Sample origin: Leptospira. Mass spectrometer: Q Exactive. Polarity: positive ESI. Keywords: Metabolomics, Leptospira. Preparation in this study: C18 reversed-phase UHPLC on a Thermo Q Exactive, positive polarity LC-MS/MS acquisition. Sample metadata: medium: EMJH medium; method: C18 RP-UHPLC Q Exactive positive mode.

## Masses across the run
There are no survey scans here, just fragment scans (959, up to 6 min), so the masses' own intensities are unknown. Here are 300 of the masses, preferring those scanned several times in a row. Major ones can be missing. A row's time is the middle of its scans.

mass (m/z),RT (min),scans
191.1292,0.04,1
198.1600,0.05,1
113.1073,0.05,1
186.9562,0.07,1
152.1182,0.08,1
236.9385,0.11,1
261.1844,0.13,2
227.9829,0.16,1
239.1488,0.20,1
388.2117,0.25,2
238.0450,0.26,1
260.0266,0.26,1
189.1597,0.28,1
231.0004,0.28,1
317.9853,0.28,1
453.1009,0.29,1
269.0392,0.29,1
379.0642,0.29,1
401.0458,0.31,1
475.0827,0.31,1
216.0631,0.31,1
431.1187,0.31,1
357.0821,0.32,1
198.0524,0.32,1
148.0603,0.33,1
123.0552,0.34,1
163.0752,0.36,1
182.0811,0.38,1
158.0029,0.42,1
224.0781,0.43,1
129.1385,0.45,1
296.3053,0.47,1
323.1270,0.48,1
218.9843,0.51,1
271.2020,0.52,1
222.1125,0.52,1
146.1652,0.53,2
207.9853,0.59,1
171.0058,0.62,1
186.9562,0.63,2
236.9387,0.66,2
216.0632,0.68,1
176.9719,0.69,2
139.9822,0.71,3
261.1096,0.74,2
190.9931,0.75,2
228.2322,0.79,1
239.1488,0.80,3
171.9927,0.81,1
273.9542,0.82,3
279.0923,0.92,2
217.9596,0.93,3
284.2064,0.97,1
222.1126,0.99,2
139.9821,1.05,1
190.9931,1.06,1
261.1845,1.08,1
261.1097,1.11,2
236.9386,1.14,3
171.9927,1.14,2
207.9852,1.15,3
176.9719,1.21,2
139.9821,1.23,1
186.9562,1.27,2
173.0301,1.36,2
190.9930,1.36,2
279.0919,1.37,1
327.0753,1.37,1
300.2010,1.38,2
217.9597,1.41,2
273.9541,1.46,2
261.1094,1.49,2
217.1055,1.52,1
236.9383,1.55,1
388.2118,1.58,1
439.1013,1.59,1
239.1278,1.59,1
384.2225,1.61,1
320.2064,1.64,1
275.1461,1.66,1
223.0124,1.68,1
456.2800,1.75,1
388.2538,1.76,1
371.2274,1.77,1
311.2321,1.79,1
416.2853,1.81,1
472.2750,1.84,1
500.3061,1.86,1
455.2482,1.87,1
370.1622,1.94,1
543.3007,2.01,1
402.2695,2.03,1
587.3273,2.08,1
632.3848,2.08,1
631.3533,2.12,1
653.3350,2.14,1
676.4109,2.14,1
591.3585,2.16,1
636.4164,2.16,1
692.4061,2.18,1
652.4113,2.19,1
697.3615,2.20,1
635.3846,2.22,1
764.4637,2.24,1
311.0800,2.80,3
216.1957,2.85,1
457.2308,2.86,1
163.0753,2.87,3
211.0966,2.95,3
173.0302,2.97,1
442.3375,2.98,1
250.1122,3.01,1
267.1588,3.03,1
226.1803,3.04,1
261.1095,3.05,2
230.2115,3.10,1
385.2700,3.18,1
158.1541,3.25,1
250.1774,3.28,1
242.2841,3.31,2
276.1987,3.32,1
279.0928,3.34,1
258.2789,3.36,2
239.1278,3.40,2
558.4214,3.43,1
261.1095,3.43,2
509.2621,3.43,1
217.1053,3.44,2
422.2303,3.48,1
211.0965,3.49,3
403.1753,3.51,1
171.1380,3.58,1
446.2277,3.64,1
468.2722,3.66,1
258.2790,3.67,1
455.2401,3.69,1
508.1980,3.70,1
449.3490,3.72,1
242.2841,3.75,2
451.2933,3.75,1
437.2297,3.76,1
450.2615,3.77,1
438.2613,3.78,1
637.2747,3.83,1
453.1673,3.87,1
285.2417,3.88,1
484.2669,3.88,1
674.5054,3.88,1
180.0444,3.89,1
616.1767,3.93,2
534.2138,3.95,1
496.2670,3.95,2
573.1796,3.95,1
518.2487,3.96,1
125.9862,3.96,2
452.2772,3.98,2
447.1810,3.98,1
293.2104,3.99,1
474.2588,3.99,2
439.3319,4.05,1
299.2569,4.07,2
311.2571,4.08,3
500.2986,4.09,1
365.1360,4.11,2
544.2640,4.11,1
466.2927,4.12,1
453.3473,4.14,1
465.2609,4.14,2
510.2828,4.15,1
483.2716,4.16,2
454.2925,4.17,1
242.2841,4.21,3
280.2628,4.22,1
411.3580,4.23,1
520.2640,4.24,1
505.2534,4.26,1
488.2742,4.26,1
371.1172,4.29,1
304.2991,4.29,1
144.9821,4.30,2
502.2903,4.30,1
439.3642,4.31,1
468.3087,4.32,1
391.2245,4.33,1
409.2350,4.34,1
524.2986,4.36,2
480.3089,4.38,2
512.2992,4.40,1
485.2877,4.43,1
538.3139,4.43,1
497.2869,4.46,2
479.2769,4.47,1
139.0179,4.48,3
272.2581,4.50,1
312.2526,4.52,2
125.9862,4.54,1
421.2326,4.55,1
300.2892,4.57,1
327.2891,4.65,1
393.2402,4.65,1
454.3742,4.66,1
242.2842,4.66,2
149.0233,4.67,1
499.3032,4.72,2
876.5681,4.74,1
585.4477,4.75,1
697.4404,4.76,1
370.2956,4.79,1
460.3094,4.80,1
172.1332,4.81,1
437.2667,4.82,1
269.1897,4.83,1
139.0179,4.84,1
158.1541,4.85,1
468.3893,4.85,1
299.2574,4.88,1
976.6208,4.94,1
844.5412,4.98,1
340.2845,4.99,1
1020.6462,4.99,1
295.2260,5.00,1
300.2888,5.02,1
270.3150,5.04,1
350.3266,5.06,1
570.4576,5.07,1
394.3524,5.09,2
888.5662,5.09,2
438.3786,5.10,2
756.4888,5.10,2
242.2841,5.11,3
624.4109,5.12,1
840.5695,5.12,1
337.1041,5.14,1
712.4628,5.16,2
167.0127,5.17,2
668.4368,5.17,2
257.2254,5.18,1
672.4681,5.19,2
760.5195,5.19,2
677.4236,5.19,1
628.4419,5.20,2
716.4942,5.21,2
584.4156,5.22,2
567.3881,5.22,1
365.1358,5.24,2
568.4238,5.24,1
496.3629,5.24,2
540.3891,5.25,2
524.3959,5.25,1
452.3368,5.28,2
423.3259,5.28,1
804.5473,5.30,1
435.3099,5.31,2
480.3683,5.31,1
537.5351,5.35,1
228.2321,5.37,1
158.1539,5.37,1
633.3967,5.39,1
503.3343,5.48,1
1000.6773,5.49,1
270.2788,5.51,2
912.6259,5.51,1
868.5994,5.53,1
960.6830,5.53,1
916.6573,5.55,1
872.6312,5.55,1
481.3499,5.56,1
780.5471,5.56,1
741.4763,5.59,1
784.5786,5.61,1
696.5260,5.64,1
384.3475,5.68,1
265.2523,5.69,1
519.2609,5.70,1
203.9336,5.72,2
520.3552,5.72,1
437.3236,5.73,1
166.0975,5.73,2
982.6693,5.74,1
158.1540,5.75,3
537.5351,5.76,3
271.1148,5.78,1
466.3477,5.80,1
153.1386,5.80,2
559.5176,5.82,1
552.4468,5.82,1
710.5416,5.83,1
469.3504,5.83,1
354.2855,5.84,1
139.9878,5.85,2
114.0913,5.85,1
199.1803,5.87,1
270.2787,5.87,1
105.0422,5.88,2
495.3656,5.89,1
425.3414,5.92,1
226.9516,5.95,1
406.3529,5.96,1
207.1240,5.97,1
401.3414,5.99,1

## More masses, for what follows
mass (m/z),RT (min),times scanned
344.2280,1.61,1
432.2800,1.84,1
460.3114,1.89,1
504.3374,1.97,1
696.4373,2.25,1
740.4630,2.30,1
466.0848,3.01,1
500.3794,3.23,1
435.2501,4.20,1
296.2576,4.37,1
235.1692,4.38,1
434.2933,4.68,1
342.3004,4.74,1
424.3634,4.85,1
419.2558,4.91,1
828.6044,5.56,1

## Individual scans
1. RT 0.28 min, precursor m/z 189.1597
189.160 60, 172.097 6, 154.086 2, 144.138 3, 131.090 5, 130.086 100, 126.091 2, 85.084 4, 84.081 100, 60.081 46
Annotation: C9H20N2O2, seen as [M+H]+. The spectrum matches Nepsilon,nepsilon,nepsilon-trimethyllysine, C[N+](C)(C)CCCCC(N)C(=O)[O-] (MSI level 2). Compound class: Carboxylic acids and derivatives.
Peak assignments:
  189.160 C9H21N2O2+ precursor
  144.138 C8H18NO+ loss of CH3NO
  130.086 C6H12NO2+ loss of C3H9N
  84.081 C5H10N+
  60.081 C3H10N+ protonated trimethylamine

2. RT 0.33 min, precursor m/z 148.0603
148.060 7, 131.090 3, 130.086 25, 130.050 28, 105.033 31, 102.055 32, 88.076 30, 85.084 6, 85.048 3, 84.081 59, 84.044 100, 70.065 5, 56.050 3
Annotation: C5H9NO4, [M+H]+: glutamic acid or an isomer (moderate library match). NC(CCC(=O)O)C(=O)O. Compound class: Carboxylic acids and derivatives.
Peak assignments:
  148.060 C5H10NO4+ precursor
  130.050 C5H8NO3+ loss of H2O
  102.055 C4H8NO2+ loss of CH2O2
  84.044 C4H6NO+ loss of CH2O2 + H2O
  56.050 C3H6N+ loss of C2H4O4

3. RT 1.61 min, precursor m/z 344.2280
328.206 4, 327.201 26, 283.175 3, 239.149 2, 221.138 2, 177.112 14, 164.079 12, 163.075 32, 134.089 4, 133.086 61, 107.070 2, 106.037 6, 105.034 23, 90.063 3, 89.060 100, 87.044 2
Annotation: [M+NH4]+ of C14H30O8, probably heptaethylene glycol, OCCOCCOCCOCCOCCOCCOCCO. Confidence 0.88. Class: Organooxygen compounds.
Peak assignments:
  327.201 C14H31O8+ loss of NH3
  177.112 C8H17O4+
  163.075 C10H11O2+
  133.086 C6H13O3+
  105.034 C7H5O+
  89.060 C4H9O2+
Structure candidates for C14H30O8 [M+NH4]+, most likely first:
  heptaethylene glycol, OCCOCCOCCOCCOCCOCCOCCO (88%)
  other (12%)

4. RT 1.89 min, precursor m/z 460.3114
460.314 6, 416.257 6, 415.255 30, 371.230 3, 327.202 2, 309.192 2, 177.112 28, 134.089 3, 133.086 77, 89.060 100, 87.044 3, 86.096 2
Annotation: [M+NH4]+ of C20H42O10; best candidate, uncertain: PEG-10EO, CCOCCOCCOCCOCCOCCOCCOCCOCCOCCO. Confidence 0.55. Class: Organooxygen compounds.
Peak assignments:
  460.314 C20H46NO10+ precursor
  415.255 C18H39O10+ loss of C2H7N
  177.112 C8H17O4+
  133.086 C6H13O3+
  89.060 C4H9O2+
Structure candidates for C20H42O10 [M+NH4]+, most likely first:
  PEG-10EO, CCOCCOCCOCCOCCOCCOCCOCCOCCOCCO (55%)
  other (45%)

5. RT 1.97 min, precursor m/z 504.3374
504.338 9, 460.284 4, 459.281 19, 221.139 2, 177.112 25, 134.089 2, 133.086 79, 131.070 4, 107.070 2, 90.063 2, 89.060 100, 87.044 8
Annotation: [M+NH4]+ of C22H46O11; best candidate, uncertain: CCOCCOCCOCCOCCOCCOCCOCCOCCOCCOCCO. Confidence 0.64. Class: Organooxygen compounds.
Peak assignments:
  504.338 C22H50NO11+ precursor
  459.281 C20H43O11+ loss of C2H7N
  177.112 C8H17O4+
  133.086 C6H13O3+
  89.060 C4H9O2+
  87.044 C4H7O2+
Structure candidates for C22H46O11 [M+NH4]+, most likely first:
  CCOCCOCCOCCOCCOCCOCCOCCOCCOCCOCCO (64%)
  OCCOCCOCCOCCOCCCCOCCOCCOCCOCCOCCO (3%)
  other (33%)

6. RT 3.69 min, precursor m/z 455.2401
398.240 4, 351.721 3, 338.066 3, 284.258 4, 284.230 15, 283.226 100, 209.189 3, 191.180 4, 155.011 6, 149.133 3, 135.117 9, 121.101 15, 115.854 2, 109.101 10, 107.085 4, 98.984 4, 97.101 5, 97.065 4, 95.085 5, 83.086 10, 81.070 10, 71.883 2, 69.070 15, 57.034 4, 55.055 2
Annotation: [M+H]+ of LPG 14:1, C20H39O9P. Confidence 0.93.
Peak assignments:
  283.226 C17H31O3+
  155.011 C3H8O5P+
  135.117 C10H15+
  121.101 C9H13+
  109.101 C8H13+
  107.085 C8H11+
  97.101 C7H13+
  95.085 C7H11+
  83.086 C6H11+
  81.070 C6H9+
  69.070 C5H9+

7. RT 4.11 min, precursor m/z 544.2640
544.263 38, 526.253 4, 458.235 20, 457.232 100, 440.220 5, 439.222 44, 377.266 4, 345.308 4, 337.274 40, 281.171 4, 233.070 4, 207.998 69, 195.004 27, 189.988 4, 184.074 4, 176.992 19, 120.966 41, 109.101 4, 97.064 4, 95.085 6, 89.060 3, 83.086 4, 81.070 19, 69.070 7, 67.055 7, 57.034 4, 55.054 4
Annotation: Likely the lipid LPS 18:2 (C24H44NO9P, [M+Na]+). Confidence 0.89.
Peak assignments:
  544.263 C24H44NNaO9P+ precursor
  526.253 C24H42NNaO8P+ loss of H2O
  457.232 C21H39NaO7P+ loss of C3H5NO2
  440.220 C22H35NO6P+
  439.222 C21H37NaO6P+
  377.266 C21H38NaO4+
  337.274 C21H37O3+
  207.998 C3H8NNaO6P+
  195.004 C3H9NaO6P+
  189.988 C3H6NNaO5P+
  176.992 C3H7NaO5P+
  109.101 C8H13+
  97.064 C6H9O+
  95.085 C7H11+
  81.070 C6H9+
  69.070 C5H9+
  67.055 C5H7+
  57.034 C3H5O+

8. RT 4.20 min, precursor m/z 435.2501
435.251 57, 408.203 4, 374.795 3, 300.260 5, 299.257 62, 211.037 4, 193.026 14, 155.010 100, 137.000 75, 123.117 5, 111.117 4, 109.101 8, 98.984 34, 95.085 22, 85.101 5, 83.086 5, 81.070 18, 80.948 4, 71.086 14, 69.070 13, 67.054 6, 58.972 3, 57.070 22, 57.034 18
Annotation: A weak lead: LPG 15:0, C21H43O9P, [M+H-2H2O]+. Confidence 0.64.
Peak assignments:
  435.251 C21H40O7P+ precursor
  299.257 C18H35O3+
  193.026 C6H10O5P+
  155.010 C3H8O5P+
  137.000 C3H6O4P+
  123.117 C9H15+
  111.117 C8H15+
  109.101 C8H13+
  98.984 H4O4P+
  95.085 C7H11+
  85.101 C6H13+
  83.086 C6H11+
  81.070 C6H9+
  71.086 C5H11+
  69.070 C5H9+
  67.054 C5H7+
  57.070 C4H9+
  57.034 C3H5O+

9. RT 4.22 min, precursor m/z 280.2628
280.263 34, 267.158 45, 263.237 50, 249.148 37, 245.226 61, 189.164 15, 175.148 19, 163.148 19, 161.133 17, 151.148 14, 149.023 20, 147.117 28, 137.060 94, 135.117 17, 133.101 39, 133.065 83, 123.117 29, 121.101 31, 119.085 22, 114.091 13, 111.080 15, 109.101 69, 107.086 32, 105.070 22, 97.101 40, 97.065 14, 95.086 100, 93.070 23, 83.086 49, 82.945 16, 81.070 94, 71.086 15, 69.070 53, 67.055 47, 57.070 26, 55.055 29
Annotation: Likely the lipid FA 18:2 amide (C18H33NO, [M+H]+). Confidence 0.74.
Peak assignments:
  280.263 C18H34NO+ precursor
  263.237 C18H31O+ loss of NH3
  245.226 C18H29+ loss of H2O + NH3
  163.148 C12H19+
  151.148 C11H19+
  147.117 C11H15+
  135.117 C10H15+
  133.101 C10H13+
  123.117 C9H15+
  121.101 C9H13+
  119.085 C9H11+
  114.091 C6H12NO+
  111.080 C7H11O+
  109.101 C8H13+
  107.086 C8H11+
  105.070 C8H9+
  97.101 C7H13+
  97.065 C6H9O+
  95.086 C7H11+
  93.070 C7H9+
  83.086 C6H11+
  81.070 C6H9+
  71.086 C5H11+
  69.070 C5H9+
  67.055 C5H7+
  57.070 C4H9+
  55.055 C4H7+

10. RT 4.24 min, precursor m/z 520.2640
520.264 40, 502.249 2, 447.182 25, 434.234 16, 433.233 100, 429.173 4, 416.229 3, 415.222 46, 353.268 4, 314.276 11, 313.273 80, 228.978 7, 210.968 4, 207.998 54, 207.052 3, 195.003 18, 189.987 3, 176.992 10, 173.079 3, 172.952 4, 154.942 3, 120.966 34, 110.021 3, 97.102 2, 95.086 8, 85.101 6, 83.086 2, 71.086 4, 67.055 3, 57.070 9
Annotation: A weak lead: LPS 16:0, C22H44NO9P, [M+Na]+. Confidence 0.52.
Peak assignments:
  520.264 C22H44NNaO9P+ precursor
  433.233 C19H39NaO7P+ loss of C3H5NO2
  415.222 C19H37NaO6P+
  313.273 C19H37O3+
  207.998 C3H8NNaO6P+
  195.003 C3H9NaO6P+
  176.992 C3H7NaO5P+
  95.086 C7H11+
  85.101 C6H13+
  71.086 C5H11+
  57.070 C4H9+

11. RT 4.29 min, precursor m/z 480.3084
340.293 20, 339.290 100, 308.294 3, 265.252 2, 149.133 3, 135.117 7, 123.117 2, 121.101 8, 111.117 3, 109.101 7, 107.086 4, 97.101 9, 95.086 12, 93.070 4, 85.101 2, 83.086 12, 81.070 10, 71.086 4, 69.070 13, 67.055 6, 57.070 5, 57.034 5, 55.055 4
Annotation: Level 3: LPE 18:1 | C23H46NO7P | [M+H]+.
Peak assignments:
  339.290 C21H39O3+
  135.117 C10H15+
  121.101 C9H13+
  109.101 C8H13+
  97.101 C7H13+
  95.086 C7H11+
  93.070 C7H9+
  83.086 C6H11+
  81.070 C6H9+
  69.070 C5H9+
  67.055 C5H7+
  57.070 C4H9+
  57.034 C3H5O+
  55.055 C4H7+

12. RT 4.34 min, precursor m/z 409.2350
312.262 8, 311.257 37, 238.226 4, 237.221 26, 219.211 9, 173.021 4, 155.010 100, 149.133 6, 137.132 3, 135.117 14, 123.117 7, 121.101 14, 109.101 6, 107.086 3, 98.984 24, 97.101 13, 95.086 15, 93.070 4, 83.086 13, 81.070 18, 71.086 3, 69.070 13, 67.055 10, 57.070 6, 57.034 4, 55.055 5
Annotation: A weak lead: LPA 16:1, C19H37O7P, [M+H]+. Confidence 0.56.
Peak assignments:
  311.257 C19H35O3+ loss of H3PO4
  237.221 C16H29O+
  219.211 C16H27+
  155.010 C3H8O5P+
  149.133 C11H17+
  135.117 C10H15+
  123.117 C9H15+
  121.101 C9H13+
  109.101 C8H13+
  98.984 H4O4P+
  97.101 C7H13+
  95.086 C7H11+
  93.070 C7H9+
  83.086 C6H11+
  81.070 C6H9+
  69.070 C5H9+
  67.055 C5H7+
  57.070 C4H9+
  57.034 C3H5O+
  55.055 C4H7+

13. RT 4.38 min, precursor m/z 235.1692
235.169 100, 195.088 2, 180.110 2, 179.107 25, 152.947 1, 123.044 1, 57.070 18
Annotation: [M+H]+ of C15H22O2, probably 3,5-Ditert-butyl-4-hydroxybenzaldehyde, CC(C)(C)c1cc(C=O)cc(C(C)(C)C)c1O. Confidence 0.88.
Peak assignments:
  235.169 C15H23O2+ precursor
  179.107 C11H15O2+ loss of C4H8
  123.044 C7H7O2+
  57.070 C4H9+
Structure candidates for C15H22O2 [M+H]+, most likely first:
  3,5-Ditert-butyl-4-hydroxybenzaldehyde, CC(C)(C)c1cc(C=O)cc(C(C)(C)C)c1O (88%)
  3,5-Di-tert-butylsalicylaldehyde, CC(C)(C)c1cc(C=O)c(O)c(C(C)(C)C)c1 (6%)
  other (6%)

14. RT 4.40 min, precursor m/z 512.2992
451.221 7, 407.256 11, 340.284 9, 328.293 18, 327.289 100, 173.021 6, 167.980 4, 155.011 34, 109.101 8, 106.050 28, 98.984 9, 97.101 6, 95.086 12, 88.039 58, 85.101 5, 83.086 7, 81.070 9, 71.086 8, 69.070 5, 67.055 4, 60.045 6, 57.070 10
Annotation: A weak lead: LPS 17:0, C23H46NO9P, [M+H]+. Confidence 0.58.
Peak assignments:
  407.256 C20H40O6P+
  340.284 C20H38NO3+
  327.289 C20H39O3+
  173.021 C3H10O6P+
  155.011 C3H8O5P+
  109.101 C8H13+
  106.050 C3H8NO3+
  98.984 H4O4P+
  97.101 C7H13+
  95.086 C7H11+
  88.039 C3H6NO2+
  85.101 C6H13+
  83.086 C6H11+
  81.070 C6H9+
  71.086 C5H11+
  69.070 C5H9+
  67.055 C5H7+
  60.045 C2H6NO+
  57.070 C4H9+

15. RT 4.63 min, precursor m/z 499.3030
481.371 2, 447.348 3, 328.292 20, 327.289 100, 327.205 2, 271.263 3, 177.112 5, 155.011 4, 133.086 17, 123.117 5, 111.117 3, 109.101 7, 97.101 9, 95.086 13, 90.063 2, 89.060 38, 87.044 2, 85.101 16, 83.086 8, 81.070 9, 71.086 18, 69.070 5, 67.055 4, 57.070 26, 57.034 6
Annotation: A weak lead: LPG 17:0, C23H47O9P, [M+H]+. Confidence 0.64.
Peak assignments:
  327.289 C20H39O3+
  177.112 C8H17O4+
  133.086 C6H13O3+
  123.117 C9H15+
  109.101 C8H13+
  97.101 C7H13+
  95.086 C7H11+
  89.060 C4H9O2+
  85.101 C6H13+
  83.086 C6H11+
  81.070 C6H9+
  71.086 C5H11+
  69.070 C5H9+
  57.070 C4H9+
  57.034 C3H5O+

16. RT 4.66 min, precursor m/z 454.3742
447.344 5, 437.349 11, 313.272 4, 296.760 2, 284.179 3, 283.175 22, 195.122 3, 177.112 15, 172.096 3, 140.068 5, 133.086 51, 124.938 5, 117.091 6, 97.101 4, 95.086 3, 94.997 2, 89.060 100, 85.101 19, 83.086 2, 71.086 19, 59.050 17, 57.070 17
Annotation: Tentatively CCCCCCCCCCCOCCOCCOCCOCCOCCOCCO or a related isomer (C23H48O7, [M+NH4]+). Confidence 0.63. Class: Organooxygen compounds.
Peak assignments:
  437.349 C23H49O7+ loss of NH3
  283.175 C12H27O7+
  177.112 C8H17O4+
  133.086 C6H13O3+
  117.091 C6H13O2+
  89.060 C4H9O2+
  85.101 C6H13+
  71.086 C5H11+
  59.050 C3H7O+
  57.070 C4H9+

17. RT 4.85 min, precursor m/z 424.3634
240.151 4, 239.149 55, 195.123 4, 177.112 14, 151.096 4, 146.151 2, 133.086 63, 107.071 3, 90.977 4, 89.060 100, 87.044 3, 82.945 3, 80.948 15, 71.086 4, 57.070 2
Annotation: Tentatively Laureth-5, CCCCCCCCCCCCOCCOCCOCCOCCOCCO or a related isomer (C22H46O6, [M+NH4]+). Confidence 0.66. Class: Organooxygen compounds.
Peak assignments:
  239.149 C10H23O6+
  71.086 C5H11+

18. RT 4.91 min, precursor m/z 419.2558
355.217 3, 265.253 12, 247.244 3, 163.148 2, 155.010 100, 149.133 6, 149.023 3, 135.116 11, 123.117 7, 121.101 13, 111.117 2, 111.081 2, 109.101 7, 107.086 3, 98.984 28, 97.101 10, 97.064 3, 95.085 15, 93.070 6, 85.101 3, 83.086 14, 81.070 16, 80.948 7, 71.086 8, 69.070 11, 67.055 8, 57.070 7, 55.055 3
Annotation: Tentatively CPA(18:1(9Z)/0:0), CCCCCCCCC=CCCCCCCCC(=O)OCC1COP(=O)(O)O1 or a related isomer (C21H39O6P, [M+H]+). Confidence 0.50. Class: Glycerophospholipids.
Peak assignments:
  265.253 C18H33O+
  155.010 C3H8O5P+
  149.133 C11H17+
  135.116 C10H15+
  123.117 C9H15+
  121.101 C9H13+
  109.101 C8H13+
  98.984 H4O4P+
  97.101 C7H13+
  95.085 C7H11+
  93.070 C7H9+
  83.086 C6H11+
  81.070 C6H9+
  71.086 C5H11+
  69.070 C5H9+
  67.055 C5H7+
  57.070 C4H9+

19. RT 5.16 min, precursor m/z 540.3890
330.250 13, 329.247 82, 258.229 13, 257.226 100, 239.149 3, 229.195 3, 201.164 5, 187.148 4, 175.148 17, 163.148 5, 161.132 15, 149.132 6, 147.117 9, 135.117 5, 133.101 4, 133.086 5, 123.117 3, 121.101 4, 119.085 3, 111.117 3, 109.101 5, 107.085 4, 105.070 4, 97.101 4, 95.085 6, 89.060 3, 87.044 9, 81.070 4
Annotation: [M+NH4]+ of C30H50O7; best candidate, uncertain: CC(C)C1=CC2=CCC3C(C)(C(=O)OCCOCCOCCOCCOCCO)CCCC3(C)C2CC1. Confidence 0.69. Class: Prenol lipids.
Peak assignments:
  257.226 C19H29+
  201.164 C15H21+
  175.148 C13H19+
  163.148 C12H19+
  161.132 C12H17+
  149.132 C11H17+
  147.117 C11H15+
  135.117 C10H15+
  133.101 C10H13+
  121.101 C9H13+
  109.101 C8H13+
  95.085 C7H11+
  87.044 C4H7O2+
Structure candidates for C30H50O7 [M+NH4]+, most likely first:
  CC(C)C1=CC2=CCC3C(C)(C(=O)OCCOCCOCCOCCOCCO)CCCC3(C)C2CC1 (69%)
  other (31%)

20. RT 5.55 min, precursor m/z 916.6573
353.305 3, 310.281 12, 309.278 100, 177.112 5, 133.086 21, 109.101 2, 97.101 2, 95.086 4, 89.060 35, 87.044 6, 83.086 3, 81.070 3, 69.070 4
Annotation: Likely CCCCCCCCC=CCCCCCCCC(=O)OCCOCCOCCOCCOCCOCCOCCOCCOCCOCCOCCOCCOCCOCCO or a close isomer (C46H90O16, [M+NH4]+). Confidence 0.74.
Peak assignments:
  309.278 C20H37O2+
  177.112 C8H17O4+
  133.086 C6H13O3+
  89.060 C4H9O2+
  87.044 C4H7O2+

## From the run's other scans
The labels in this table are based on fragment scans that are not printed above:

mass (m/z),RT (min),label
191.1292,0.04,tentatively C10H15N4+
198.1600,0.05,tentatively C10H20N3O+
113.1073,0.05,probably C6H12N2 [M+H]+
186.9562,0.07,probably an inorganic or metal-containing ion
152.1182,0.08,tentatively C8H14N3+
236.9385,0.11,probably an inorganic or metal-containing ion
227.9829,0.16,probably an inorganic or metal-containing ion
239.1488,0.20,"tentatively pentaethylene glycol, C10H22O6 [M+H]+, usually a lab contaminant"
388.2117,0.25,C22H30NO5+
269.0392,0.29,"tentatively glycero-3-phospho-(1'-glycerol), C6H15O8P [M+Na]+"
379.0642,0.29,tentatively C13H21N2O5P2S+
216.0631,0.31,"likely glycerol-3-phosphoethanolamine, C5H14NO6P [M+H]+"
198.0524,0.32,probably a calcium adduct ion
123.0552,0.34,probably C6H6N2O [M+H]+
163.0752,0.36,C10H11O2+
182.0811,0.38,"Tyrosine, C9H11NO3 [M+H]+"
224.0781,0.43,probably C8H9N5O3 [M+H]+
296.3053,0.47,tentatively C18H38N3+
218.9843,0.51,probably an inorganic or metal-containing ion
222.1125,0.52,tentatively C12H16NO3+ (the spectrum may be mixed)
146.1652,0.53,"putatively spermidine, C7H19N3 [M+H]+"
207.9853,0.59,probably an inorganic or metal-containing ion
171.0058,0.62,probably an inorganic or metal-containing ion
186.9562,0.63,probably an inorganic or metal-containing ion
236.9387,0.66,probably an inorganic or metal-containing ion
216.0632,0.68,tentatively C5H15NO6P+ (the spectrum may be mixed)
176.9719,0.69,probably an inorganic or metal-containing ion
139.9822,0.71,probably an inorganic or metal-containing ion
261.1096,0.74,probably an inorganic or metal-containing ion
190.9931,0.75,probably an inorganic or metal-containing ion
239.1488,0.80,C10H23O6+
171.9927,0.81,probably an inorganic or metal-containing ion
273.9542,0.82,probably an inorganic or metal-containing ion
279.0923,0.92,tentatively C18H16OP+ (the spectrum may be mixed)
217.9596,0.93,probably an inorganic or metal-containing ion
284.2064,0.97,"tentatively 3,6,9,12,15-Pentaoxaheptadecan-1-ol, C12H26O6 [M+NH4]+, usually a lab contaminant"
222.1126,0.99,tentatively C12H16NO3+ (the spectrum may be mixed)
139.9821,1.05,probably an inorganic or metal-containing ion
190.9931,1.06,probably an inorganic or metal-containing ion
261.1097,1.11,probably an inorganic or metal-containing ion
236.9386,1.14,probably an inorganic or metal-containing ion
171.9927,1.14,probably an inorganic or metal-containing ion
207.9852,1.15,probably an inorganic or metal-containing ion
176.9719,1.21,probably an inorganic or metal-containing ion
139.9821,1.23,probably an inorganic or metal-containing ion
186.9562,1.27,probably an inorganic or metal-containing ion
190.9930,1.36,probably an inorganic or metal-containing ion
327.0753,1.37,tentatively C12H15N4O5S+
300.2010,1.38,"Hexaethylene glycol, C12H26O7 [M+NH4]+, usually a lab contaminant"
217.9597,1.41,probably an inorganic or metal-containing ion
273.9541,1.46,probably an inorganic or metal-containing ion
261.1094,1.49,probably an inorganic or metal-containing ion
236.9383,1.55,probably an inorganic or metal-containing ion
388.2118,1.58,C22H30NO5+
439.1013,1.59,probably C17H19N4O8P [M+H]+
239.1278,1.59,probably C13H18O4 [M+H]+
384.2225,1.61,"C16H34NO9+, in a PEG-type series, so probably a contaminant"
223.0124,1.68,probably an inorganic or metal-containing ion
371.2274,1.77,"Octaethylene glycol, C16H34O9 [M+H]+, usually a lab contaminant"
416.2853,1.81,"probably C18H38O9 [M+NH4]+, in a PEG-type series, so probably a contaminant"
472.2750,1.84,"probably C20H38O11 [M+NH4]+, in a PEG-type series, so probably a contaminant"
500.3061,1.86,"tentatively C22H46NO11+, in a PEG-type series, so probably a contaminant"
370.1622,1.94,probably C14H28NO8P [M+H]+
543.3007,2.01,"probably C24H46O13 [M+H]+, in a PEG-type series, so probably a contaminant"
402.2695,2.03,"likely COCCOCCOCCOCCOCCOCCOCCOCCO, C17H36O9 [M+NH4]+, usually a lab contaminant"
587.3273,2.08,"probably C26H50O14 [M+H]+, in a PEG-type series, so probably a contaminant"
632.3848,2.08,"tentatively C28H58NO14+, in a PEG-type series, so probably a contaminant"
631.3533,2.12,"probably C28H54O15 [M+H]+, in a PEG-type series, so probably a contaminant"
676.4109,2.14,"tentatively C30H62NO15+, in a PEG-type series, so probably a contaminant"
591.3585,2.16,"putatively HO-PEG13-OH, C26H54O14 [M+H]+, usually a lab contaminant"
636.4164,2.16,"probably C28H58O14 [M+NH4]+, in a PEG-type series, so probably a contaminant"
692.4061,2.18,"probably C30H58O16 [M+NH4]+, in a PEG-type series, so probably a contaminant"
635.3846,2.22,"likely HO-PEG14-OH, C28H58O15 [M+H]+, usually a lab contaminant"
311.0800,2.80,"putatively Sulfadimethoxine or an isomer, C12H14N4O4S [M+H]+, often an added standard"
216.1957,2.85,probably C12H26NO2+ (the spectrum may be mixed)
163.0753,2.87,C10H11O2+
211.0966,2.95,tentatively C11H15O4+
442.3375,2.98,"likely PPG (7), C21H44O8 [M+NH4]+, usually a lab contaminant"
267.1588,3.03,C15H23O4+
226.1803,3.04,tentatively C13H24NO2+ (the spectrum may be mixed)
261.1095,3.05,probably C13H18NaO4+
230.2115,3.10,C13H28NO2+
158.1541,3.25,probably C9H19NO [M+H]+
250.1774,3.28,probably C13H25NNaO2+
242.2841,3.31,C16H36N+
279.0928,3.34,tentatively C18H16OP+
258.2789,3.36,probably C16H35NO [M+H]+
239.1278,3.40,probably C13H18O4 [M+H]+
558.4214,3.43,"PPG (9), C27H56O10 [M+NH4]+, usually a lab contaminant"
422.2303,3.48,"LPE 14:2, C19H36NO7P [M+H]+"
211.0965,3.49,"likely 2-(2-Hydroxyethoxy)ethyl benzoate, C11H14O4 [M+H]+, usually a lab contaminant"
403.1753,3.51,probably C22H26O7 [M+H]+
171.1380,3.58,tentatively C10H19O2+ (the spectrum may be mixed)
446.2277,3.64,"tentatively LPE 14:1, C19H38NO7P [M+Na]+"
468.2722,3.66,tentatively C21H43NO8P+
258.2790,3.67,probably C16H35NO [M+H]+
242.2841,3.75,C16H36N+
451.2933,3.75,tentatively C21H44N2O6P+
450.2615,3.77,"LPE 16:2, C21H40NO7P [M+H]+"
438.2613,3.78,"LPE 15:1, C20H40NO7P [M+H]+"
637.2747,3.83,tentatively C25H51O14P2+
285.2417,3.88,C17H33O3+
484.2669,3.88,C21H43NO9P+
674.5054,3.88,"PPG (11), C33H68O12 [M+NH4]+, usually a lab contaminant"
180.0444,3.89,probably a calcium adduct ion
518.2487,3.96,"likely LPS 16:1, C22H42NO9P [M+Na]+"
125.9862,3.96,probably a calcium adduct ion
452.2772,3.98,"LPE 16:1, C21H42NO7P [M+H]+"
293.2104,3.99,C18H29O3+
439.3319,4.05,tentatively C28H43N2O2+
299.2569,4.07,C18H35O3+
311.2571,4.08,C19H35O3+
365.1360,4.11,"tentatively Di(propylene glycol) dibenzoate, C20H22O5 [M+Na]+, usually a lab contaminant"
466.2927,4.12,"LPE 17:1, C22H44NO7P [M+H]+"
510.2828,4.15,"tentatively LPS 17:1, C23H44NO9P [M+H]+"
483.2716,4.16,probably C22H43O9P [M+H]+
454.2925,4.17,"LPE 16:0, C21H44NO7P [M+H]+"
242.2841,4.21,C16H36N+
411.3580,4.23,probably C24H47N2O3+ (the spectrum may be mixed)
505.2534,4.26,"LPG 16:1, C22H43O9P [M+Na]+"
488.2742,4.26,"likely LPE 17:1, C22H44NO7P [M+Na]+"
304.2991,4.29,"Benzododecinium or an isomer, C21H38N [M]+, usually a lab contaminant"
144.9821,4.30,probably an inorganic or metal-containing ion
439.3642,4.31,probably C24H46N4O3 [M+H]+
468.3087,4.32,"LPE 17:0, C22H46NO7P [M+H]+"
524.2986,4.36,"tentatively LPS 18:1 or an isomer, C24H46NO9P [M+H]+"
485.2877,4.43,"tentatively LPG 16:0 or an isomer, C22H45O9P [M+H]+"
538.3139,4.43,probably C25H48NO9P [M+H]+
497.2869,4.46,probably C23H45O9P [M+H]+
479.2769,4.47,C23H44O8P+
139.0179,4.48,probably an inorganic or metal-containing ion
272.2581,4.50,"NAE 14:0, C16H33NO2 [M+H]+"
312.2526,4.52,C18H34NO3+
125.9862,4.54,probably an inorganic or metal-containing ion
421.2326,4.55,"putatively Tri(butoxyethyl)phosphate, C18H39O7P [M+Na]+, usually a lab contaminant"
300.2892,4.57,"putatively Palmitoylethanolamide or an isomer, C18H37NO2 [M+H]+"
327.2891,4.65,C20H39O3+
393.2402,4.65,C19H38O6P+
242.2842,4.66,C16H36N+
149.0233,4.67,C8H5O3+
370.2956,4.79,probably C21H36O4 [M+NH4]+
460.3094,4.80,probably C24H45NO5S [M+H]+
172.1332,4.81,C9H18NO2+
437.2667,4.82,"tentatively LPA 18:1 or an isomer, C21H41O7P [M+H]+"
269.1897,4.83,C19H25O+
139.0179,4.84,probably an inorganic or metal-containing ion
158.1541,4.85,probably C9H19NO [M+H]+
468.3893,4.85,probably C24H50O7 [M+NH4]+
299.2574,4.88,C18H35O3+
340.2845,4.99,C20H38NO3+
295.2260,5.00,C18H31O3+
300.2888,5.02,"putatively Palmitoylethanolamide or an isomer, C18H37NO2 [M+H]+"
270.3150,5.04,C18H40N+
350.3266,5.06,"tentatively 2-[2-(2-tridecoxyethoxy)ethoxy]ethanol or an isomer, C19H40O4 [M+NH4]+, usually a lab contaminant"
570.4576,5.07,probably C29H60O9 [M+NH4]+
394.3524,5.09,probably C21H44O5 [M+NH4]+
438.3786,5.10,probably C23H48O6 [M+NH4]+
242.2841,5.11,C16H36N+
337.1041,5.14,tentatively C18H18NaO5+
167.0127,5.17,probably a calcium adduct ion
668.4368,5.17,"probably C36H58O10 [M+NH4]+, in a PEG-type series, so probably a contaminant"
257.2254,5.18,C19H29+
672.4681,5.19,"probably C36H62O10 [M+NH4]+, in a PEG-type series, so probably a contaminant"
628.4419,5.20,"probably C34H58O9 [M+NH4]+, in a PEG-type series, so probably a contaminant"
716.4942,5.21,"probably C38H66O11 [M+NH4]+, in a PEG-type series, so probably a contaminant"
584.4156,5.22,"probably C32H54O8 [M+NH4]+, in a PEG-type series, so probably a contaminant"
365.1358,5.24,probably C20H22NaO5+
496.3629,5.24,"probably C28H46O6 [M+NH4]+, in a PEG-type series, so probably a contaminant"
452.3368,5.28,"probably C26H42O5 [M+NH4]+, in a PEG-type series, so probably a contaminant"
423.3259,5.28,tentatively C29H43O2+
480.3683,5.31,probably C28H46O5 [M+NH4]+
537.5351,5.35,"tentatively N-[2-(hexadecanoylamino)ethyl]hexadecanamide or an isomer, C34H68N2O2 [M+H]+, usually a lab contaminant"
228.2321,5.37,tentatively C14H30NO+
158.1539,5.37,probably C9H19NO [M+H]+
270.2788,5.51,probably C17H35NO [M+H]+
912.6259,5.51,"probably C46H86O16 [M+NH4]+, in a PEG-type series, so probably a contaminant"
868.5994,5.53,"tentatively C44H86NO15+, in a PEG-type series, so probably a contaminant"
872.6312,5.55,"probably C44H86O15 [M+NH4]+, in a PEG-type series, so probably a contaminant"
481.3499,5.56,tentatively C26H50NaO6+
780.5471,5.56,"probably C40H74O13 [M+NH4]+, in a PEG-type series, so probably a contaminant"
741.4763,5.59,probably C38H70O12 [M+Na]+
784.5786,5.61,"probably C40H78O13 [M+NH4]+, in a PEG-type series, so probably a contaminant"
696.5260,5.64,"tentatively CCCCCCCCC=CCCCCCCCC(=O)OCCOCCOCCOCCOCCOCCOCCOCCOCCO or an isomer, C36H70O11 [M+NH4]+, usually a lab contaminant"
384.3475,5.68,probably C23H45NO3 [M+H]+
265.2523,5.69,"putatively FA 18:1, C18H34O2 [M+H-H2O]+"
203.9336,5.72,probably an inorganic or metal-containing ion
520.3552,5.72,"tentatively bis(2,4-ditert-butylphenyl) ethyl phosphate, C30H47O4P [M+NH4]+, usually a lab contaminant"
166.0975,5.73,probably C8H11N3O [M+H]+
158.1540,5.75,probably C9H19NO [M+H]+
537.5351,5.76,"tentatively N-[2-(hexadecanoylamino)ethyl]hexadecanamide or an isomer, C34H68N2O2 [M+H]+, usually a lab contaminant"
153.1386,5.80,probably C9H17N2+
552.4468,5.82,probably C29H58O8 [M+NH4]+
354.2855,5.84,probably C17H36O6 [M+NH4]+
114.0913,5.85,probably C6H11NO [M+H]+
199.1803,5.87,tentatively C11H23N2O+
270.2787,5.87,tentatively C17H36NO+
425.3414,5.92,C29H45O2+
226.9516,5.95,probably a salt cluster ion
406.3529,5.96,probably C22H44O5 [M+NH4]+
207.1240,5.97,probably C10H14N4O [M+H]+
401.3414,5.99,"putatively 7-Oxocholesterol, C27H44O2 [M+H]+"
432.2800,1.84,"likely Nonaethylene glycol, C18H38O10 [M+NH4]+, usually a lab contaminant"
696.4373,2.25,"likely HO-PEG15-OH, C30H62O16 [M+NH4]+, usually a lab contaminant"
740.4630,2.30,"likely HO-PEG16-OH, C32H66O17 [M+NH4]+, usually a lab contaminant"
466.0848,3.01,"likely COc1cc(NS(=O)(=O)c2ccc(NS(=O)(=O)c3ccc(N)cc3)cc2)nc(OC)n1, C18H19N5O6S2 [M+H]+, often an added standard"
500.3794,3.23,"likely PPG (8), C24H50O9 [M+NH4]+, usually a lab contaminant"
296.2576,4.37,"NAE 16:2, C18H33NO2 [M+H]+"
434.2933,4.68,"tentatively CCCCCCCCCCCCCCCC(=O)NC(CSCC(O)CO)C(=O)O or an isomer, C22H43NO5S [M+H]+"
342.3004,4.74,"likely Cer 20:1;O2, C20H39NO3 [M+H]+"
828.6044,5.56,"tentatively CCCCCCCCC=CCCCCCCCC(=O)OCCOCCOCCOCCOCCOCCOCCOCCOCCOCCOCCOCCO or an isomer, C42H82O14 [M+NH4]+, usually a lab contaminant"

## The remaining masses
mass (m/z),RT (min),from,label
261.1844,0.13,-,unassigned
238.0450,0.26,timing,probably [M+Na]+ of the molecule that gives 216.0631 (likely glycerol-3-phosphoethanolamine)
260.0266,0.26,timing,probably [M+2Na-H]+ of the molecule that gives 216.0631 (likely glycerol-3-phosphoethanolamine)
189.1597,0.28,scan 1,"putatively Nepsilon,nepsilon,nepsilon-trimethyllysine, C9H20N2O2 [M+H]+"
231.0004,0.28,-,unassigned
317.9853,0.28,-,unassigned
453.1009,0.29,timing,probably [2M+Na]+ of the molecule that gives 216.0631 (likely glycerol-3-phosphoethanolamine)
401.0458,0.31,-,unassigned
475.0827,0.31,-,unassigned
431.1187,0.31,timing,probably [2M+H]+ of the molecule that gives 216.0631 (likely glycerol-3-phosphoethanolamine)
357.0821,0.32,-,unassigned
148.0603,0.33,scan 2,"tentatively glutamic acid or an isomer, C5H9NO4 [M+H]+"
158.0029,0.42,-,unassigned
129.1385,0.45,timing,probably [M+H-NH3]+ of the molecule that gives 146.1652 (putatively spermidine)
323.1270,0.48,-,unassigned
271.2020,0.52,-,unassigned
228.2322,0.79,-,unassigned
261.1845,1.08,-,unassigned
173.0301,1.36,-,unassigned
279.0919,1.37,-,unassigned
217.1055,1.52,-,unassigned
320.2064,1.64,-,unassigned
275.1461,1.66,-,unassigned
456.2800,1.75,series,"likely a PEG-type polymer or detergent, in a series 44.026 Da apart in neutral mass"
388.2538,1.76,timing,"probably [M+NH4]+ of the molecule that gives 371.2274 (Octaethylene glycol), usually a lab contaminant"
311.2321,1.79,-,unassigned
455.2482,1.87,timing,"probably [M+H]+ of the molecule that gives 472.2750 (C20H38O11), in a PEG-type series, so probably a contaminant"
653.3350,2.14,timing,"probably [M+Na]+ of the molecule that gives 631.3533 (C28H54O15), in a PEG-type series, so probably a contaminant"
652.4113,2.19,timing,"probably [M+NH4]+ of the molecule that gives 635.3846 (likely HO-PEG14-OH), usually a lab contaminant"
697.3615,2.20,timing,"probably [M+Na]+ of the molecule that gives 692.4061 (C30H58O16), in a PEG-type series, so probably a contaminant"
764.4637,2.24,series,"likely a PEG-type polymer or detergent, in a series 44.026 Da apart in neutral mass"
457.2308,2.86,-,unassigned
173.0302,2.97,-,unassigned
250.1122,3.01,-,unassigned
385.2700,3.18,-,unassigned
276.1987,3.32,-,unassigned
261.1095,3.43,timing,probably [M+Na]+ of the molecule that gives 239.1278 (C13H18O4)
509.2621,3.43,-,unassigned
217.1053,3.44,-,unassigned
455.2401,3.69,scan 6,"LPG 14:1, C20H39O9P [M+H]+"
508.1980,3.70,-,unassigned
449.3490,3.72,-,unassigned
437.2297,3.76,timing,probably [M+H-H2O]+ of the molecule that gives 455.2401 (LPG 14:1)
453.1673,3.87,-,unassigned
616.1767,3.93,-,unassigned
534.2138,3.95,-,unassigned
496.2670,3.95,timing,probably [M+H]+ of the molecule that gives 518.2487 (likely LPS 16:1)
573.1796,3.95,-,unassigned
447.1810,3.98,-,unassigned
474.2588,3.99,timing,probably [M+Na]+ of the molecule that gives 452.2772 (LPE 16:1)
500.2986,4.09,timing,probably [M+NH4]+ of the molecule that gives 483.2716 (C22H43O9P)
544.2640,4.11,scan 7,"likely LPS 18:2, C24H44NO9P [M+Na]+"
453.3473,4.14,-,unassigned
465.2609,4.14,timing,probably [M+H-H2O]+ of the molecule that gives 483.2716 (C22H43O9P)
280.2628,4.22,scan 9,"likely FA 18:2 amide, C18H33NO [M+H]+"
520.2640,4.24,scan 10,"tentatively LPS 16:0, C22H44NO9P [M+Na]+"
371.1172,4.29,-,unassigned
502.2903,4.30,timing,probably [M+Na]+ of the molecule that gives 480.3089 (LPE 18:1)
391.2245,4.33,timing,probably [M+H-H2O]+ of the molecule that gives 409.2350 (tentatively LPA 16:1)
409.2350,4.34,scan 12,"tentatively LPA 16:1, C19H37O7P [M+H]+"
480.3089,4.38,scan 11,"LPE 18:1, C23H46NO7P [M+H]+"
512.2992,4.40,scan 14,"tentatively LPS 17:0, C23H46NO9P [M+H]+"
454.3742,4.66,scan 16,"tentatively CCCCCCCCCCCOCCOCCOCCOCCOCCOCCO or an isomer, C23H48O7 [M+NH4]+, usually a lab contaminant"
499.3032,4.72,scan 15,"tentatively LPG 17:0, C23H47O9P [M+H]+"
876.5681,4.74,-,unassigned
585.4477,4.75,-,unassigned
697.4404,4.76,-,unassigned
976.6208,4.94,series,"likely a PEG-type polymer or detergent, in a series 44.026 Da apart in neutral mass"
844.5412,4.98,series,"likely a PEG-type polymer or detergent, in a series 44.026 Da apart in neutral mass"
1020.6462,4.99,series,"likely a PEG-type polymer or detergent, in a series 44.026 Da apart in neutral mass"
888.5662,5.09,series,"likely a PEG-type polymer or detergent, in a series 44.026 Da apart in neutral mass"
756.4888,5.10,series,"likely a PEG-type polymer or detergent, in a series 44.026 Da apart in neutral mass"
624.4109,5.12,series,"likely a PEG-type polymer or detergent, in a series 44.026 Da apart in neutral mass"
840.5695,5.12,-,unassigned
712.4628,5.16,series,"likely a PEG-type polymer or detergent, in a series 44.026 Da apart in neutral mass"
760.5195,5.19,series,"likely a PEG-type polymer or detergent, in a series 44.026 Da apart in neutral mass"
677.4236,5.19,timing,"probably [M+Na]+ of the molecule that gives 672.4681 (C36H62O10), in a PEG-type series, so probably a contaminant"
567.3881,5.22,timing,"probably [M+H]+ of the molecule that gives 584.4156 (C32H54O8), in a PEG-type series, so probably a contaminant"
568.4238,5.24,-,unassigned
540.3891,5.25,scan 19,"tentatively CC(C)C1=CC2=CCC3C(C)(C(=O)OCCOCCOCCOCCOCCO)CCCC3(C)C2CC1, C30H50O7 [M+NH4]+, usually a lab contaminant"
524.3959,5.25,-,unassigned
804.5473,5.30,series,"likely a PEG-type polymer or detergent, in a series 44.026 Da apart in neutral mass"
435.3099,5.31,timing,"probably [M+H]+ of the molecule that gives 452.3368 (C26H42O5), in a PEG-type series, so probably a contaminant"
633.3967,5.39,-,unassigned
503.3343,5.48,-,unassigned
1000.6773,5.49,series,"likely a PEG-type polymer or detergent, in a series 44.026 Da apart in neutral mass"
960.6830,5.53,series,"likely a PEG-type polymer or detergent, in a series 44.026 Da apart in neutral mass"
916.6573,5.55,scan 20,"likely CCCCCCCCC=CCCCCCCCC(=O)OCCOCCOCCOCCOCCOCCOCCOCCOCCOCCOCCOCCOCCOCCO or an isomer, C46H90O16 [M+NH4]+, usually a lab contaminant"
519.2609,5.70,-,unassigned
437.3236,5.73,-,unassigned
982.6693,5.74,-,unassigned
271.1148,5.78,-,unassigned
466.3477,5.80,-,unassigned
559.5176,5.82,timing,"probably [M+Na]+ of the molecule that gives 537.5351 (tentatively N-[2-(hexadecanoylamino)ethyl]hexadecanamide or an isomer), usually a lab contaminant"
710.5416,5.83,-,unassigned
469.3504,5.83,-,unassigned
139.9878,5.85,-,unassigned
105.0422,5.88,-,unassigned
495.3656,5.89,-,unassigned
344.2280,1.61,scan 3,"likely heptaethylene glycol, C14H30O8 [M+NH4]+, usually a lab contaminant"
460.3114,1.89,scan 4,"tentatively PEG-10EO, C20H42O10 [M+NH4]+, usually a lab contaminant"
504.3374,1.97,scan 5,"tentatively CCOCCOCCOCCOCCOCCOCCOCCOCCOCCOCCO, C22H46O11 [M+NH4]+, usually a lab contaminant"
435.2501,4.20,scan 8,"tentatively LPG 15:0, C21H43O9P [M+H-2H2O]+"
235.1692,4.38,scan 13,"likely 3,5-Ditert-butyl-4-hydroxybenzaldehyde, C15H22O2 [M+H]+, usually a lab contaminant"
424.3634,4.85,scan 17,"tentatively Laureth-5 or an isomer, C22H46O6 [M+NH4]+, usually a lab contaminant"
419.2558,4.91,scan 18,"tentatively CPA(18:1(9Z)/0:0) or an isomer, C21H39O6P [M+H]+"

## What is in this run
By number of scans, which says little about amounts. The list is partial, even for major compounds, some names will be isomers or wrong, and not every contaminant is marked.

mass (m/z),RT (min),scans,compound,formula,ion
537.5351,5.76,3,"tentatively N-[2-(hexadecanoylamino)ethyl]hexadecanamide or an isomer, usually a lab contaminant",C34H68N2O2,[M+H]+
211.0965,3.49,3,"likely 2-(2-Hydroxyethoxy)ethyl benzoate, usually a lab contaminant",C11H14O4,[M+H]+
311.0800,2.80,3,"putatively Sulfadimethoxine or an isomer, often an added standard",C12H14N4O4S,[M+H]+
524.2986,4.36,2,tentatively LPS 18:1 or an isomer,C24H46NO9P,[M+H]+
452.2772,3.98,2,LPE 16:1,C21H42NO7P,[M+H]+
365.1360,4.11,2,"tentatively Di(propylene glycol) dibenzoate, usually a lab contaminant",C20H22O5,[M+Na]+
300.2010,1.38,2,"Hexaethylene glycol, usually a lab contaminant",C12H26O7,[M+NH4]+
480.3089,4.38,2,LPE 18:1,C23H46NO7P,[M+H]+
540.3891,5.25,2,"tentatively CC(C)C1=CC2=CCC3C(C)(C(=O)OCCOCCOCCOCCOCCO)CCCC3(C)C2CC1, usually a lab contaminant",C30H50O7,[M+NH4]+
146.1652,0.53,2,putatively spermidine,C7H19N3,[M+H]+
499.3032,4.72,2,tentatively LPG 17:0,C23H47O9P,[M+H]+
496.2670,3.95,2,likely LPS 16:1,C22H42NO9P,probably [M+H]+
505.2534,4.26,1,LPG 16:1,C22H43O9P,[M+Na]+
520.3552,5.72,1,"tentatively bis(2,4-ditert-butylphenyl) ethyl phosphate, usually a lab contaminant",C30H47O4P,[M+NH4]+
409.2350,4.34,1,tentatively LPA 16:1,C19H37O7P,[M+H]+
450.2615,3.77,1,LPE 16:2,C21H40NO7P,[M+H]+
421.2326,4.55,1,"putatively Tri(butoxyethyl)phosphate, usually a lab contaminant",C18H39O7P,[M+Na]+
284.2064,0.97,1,"tentatively 3,6,9,12,15-Pentaoxaheptadecan-1-ol, usually a lab contaminant",C12H26O6,[M+NH4]+
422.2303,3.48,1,LPE 14:2,C19H36NO7P,[M+H]+
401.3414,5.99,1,putatively 7-Oxocholesterol,C27H44O2,[M+H]+
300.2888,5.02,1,putatively Palmitoylethanolamide or an isomer,C18H37NO2,[M+H]+
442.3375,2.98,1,"likely PPG (7), usually a lab contaminant",C21H44O8,[M+NH4]+
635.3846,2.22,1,"likely HO-PEG14-OH, usually a lab contaminant",C28H58O15,[M+H]+
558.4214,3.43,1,"PPG (9), usually a lab contaminant",C27H56O10,[M+NH4]+
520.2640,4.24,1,tentatively LPS 16:0,C22H44NO9P,[M+Na]+
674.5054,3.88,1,"PPG (11), usually a lab contaminant",C33H68O12,[M+NH4]+
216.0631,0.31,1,likely glycerol-3-phosphoethanolamine,C5H14NO6P,[M+H]+
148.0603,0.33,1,tentatively glutamic acid or an isomer,C5H9NO4,[M+H]+
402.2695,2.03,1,"likely COCCOCCOCCOCCOCCOCCOCCOCCO, usually a lab contaminant",C17H36O9,[M+NH4]+
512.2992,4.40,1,tentatively LPS 17:0,C23H46NO9P,[M+H]+
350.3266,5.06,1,"tentatively 2-[2-(2-tridecoxyethoxy)ethoxy]ethanol or an isomer, usually a lab contaminant",C19H40O4,[M+NH4]+
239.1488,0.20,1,"tentatively pentaethylene glycol, usually a lab contaminant",C10H22O6,[M+H]+
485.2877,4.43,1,tentatively LPG 16:0 or an isomer,C22H45O9P,[M+H]+
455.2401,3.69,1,LPG 14:1,C20H39O9P,[M+H]+
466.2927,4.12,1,LPE 17:1,C22H44NO7P,[M+H]+
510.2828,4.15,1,tentatively LPS 17:1,C23H44NO9P,[M+H]+
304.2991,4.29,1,"Benzododecinium or an isomer, usually a lab contaminant",C21H38N,[M]+
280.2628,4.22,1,likely FA 18:2 amide,C18H33NO,[M+H]+
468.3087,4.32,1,LPE 17:0,C22H46NO7P,[M+H]+
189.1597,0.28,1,"putatively Nepsilon,nepsilon,nepsilon-trimethyllysine",C9H20N2O2,[M+H]+
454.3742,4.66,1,"tentatively CCCCCCCCCCCOCCOCCOCCOCCOCCOCCO or an isomer, usually a lab contaminant",C23H48O7,[M+NH4]+
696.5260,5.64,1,"tentatively CCCCCCCCC=CCCCCCCCC(=O)OCCOCCOCCOCCOCCOCCOCCOCCOCCO or an isomer, usually a lab contaminant",C36H70O11,[M+NH4]+
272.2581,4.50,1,NAE 14:0,C16H33NO2,[M+H]+
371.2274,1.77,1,"Octaethylene glycol, usually a lab contaminant",C16H34O9,[M+H]+
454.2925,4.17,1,LPE 16:0,C21H44NO7P,[M+H]+
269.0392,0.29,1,tentatively glycero-3-phospho-(1'-glycerol),C6H15O8P,[M+Na]+
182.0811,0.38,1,Tyrosine,C9H11NO3,[M+H]+
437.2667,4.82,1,tentatively LPA 18:1 or an isomer,C21H41O7P,[M+H]+
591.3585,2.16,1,"putatively HO-PEG13-OH, usually a lab contaminant",C26H54O14,[M+H]+
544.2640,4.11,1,likely LPS 18:2,C24H44NO9P,[M+Na]+
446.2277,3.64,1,tentatively LPE 14:1,C19H38NO7P,[M+Na]+
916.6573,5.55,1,"likely CCCCCCCCC=CCCCCCCCC(=O)OCCOCCOCCOCCOCCOCCOCCOCCOCCOCCOCCOCCOCCOCCO or an isomer, usually a lab contaminant",C46H90O16,[M+NH4]+
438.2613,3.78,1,LPE 15:1,C20H40NO7P,[M+H]+
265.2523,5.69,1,putatively FA 18:1,C18H34O2,[M+H-H2O]+
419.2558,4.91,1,tentatively CPA(18:1(9Z)/0:0) or an isomer,C21H39O6P,[M+H]+
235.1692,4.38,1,"likely 3,5-Ditert-butyl-4-hydroxybenzaldehyde, usually a lab contaminant",C15H22O2,[M+H]+
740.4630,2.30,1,"likely HO-PEG16-OH, usually a lab contaminant",C32H66O17,[M+NH4]+
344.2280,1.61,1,"likely heptaethylene glycol, usually a lab contaminant",C14H30O8,[M+NH4]+
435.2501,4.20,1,tentatively LPG 15:0,C21H43O9P,[M+H-2H2O]+
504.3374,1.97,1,"tentatively CCOCCOCCOCCOCCOCCOCCOCCOCCOCCOCCO, usually a lab contaminant",C22H46O11,[M+NH4]+
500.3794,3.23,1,"likely PPG (8), usually a lab contaminant",C24H50O9,[M+NH4]+
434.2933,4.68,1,tentatively CCCCCCCCCCCCCCCC(=O)NC(CSCC(O)CO)C(=O)O or an isomer,C22H43NO5S,[M+H]+
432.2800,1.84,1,"likely Nonaethylene glycol, usually a lab contaminant",C18H38O10,[M+NH4]+
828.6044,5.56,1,"tentatively CCCCCCCCC=CCCCCCCCC(=O)OCCOCCOCCOCCOCCOCCOCCOCCOCCOCCOCCOCCO or an isomer, usually a lab contaminant",C42H82O14,[M+NH4]+
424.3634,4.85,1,"tentatively Laureth-5 or an isomer, usually a lab contaminant",C22H46O6,[M+NH4]+
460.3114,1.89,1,"tentatively PEG-10EO, usually a lab contaminant",C20H42O10,[M+NH4]+
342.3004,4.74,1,likely Cer 20:1;O2,C20H39NO3,[M+H]+
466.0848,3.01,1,"likely COc1cc(NS(=O)(=O)c2ccc(NS(=O)(=O)c3ccc(N)cc3)cc2)nc(OC)n1, often an added standard",C18H19N5O6S2,[M+H]+
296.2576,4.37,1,NAE 16:2,C18H33NO2,[M+H]+
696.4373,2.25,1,"likely HO-PEG15-OH, usually a lab contaminant",C30H62O16,[M+NH4]+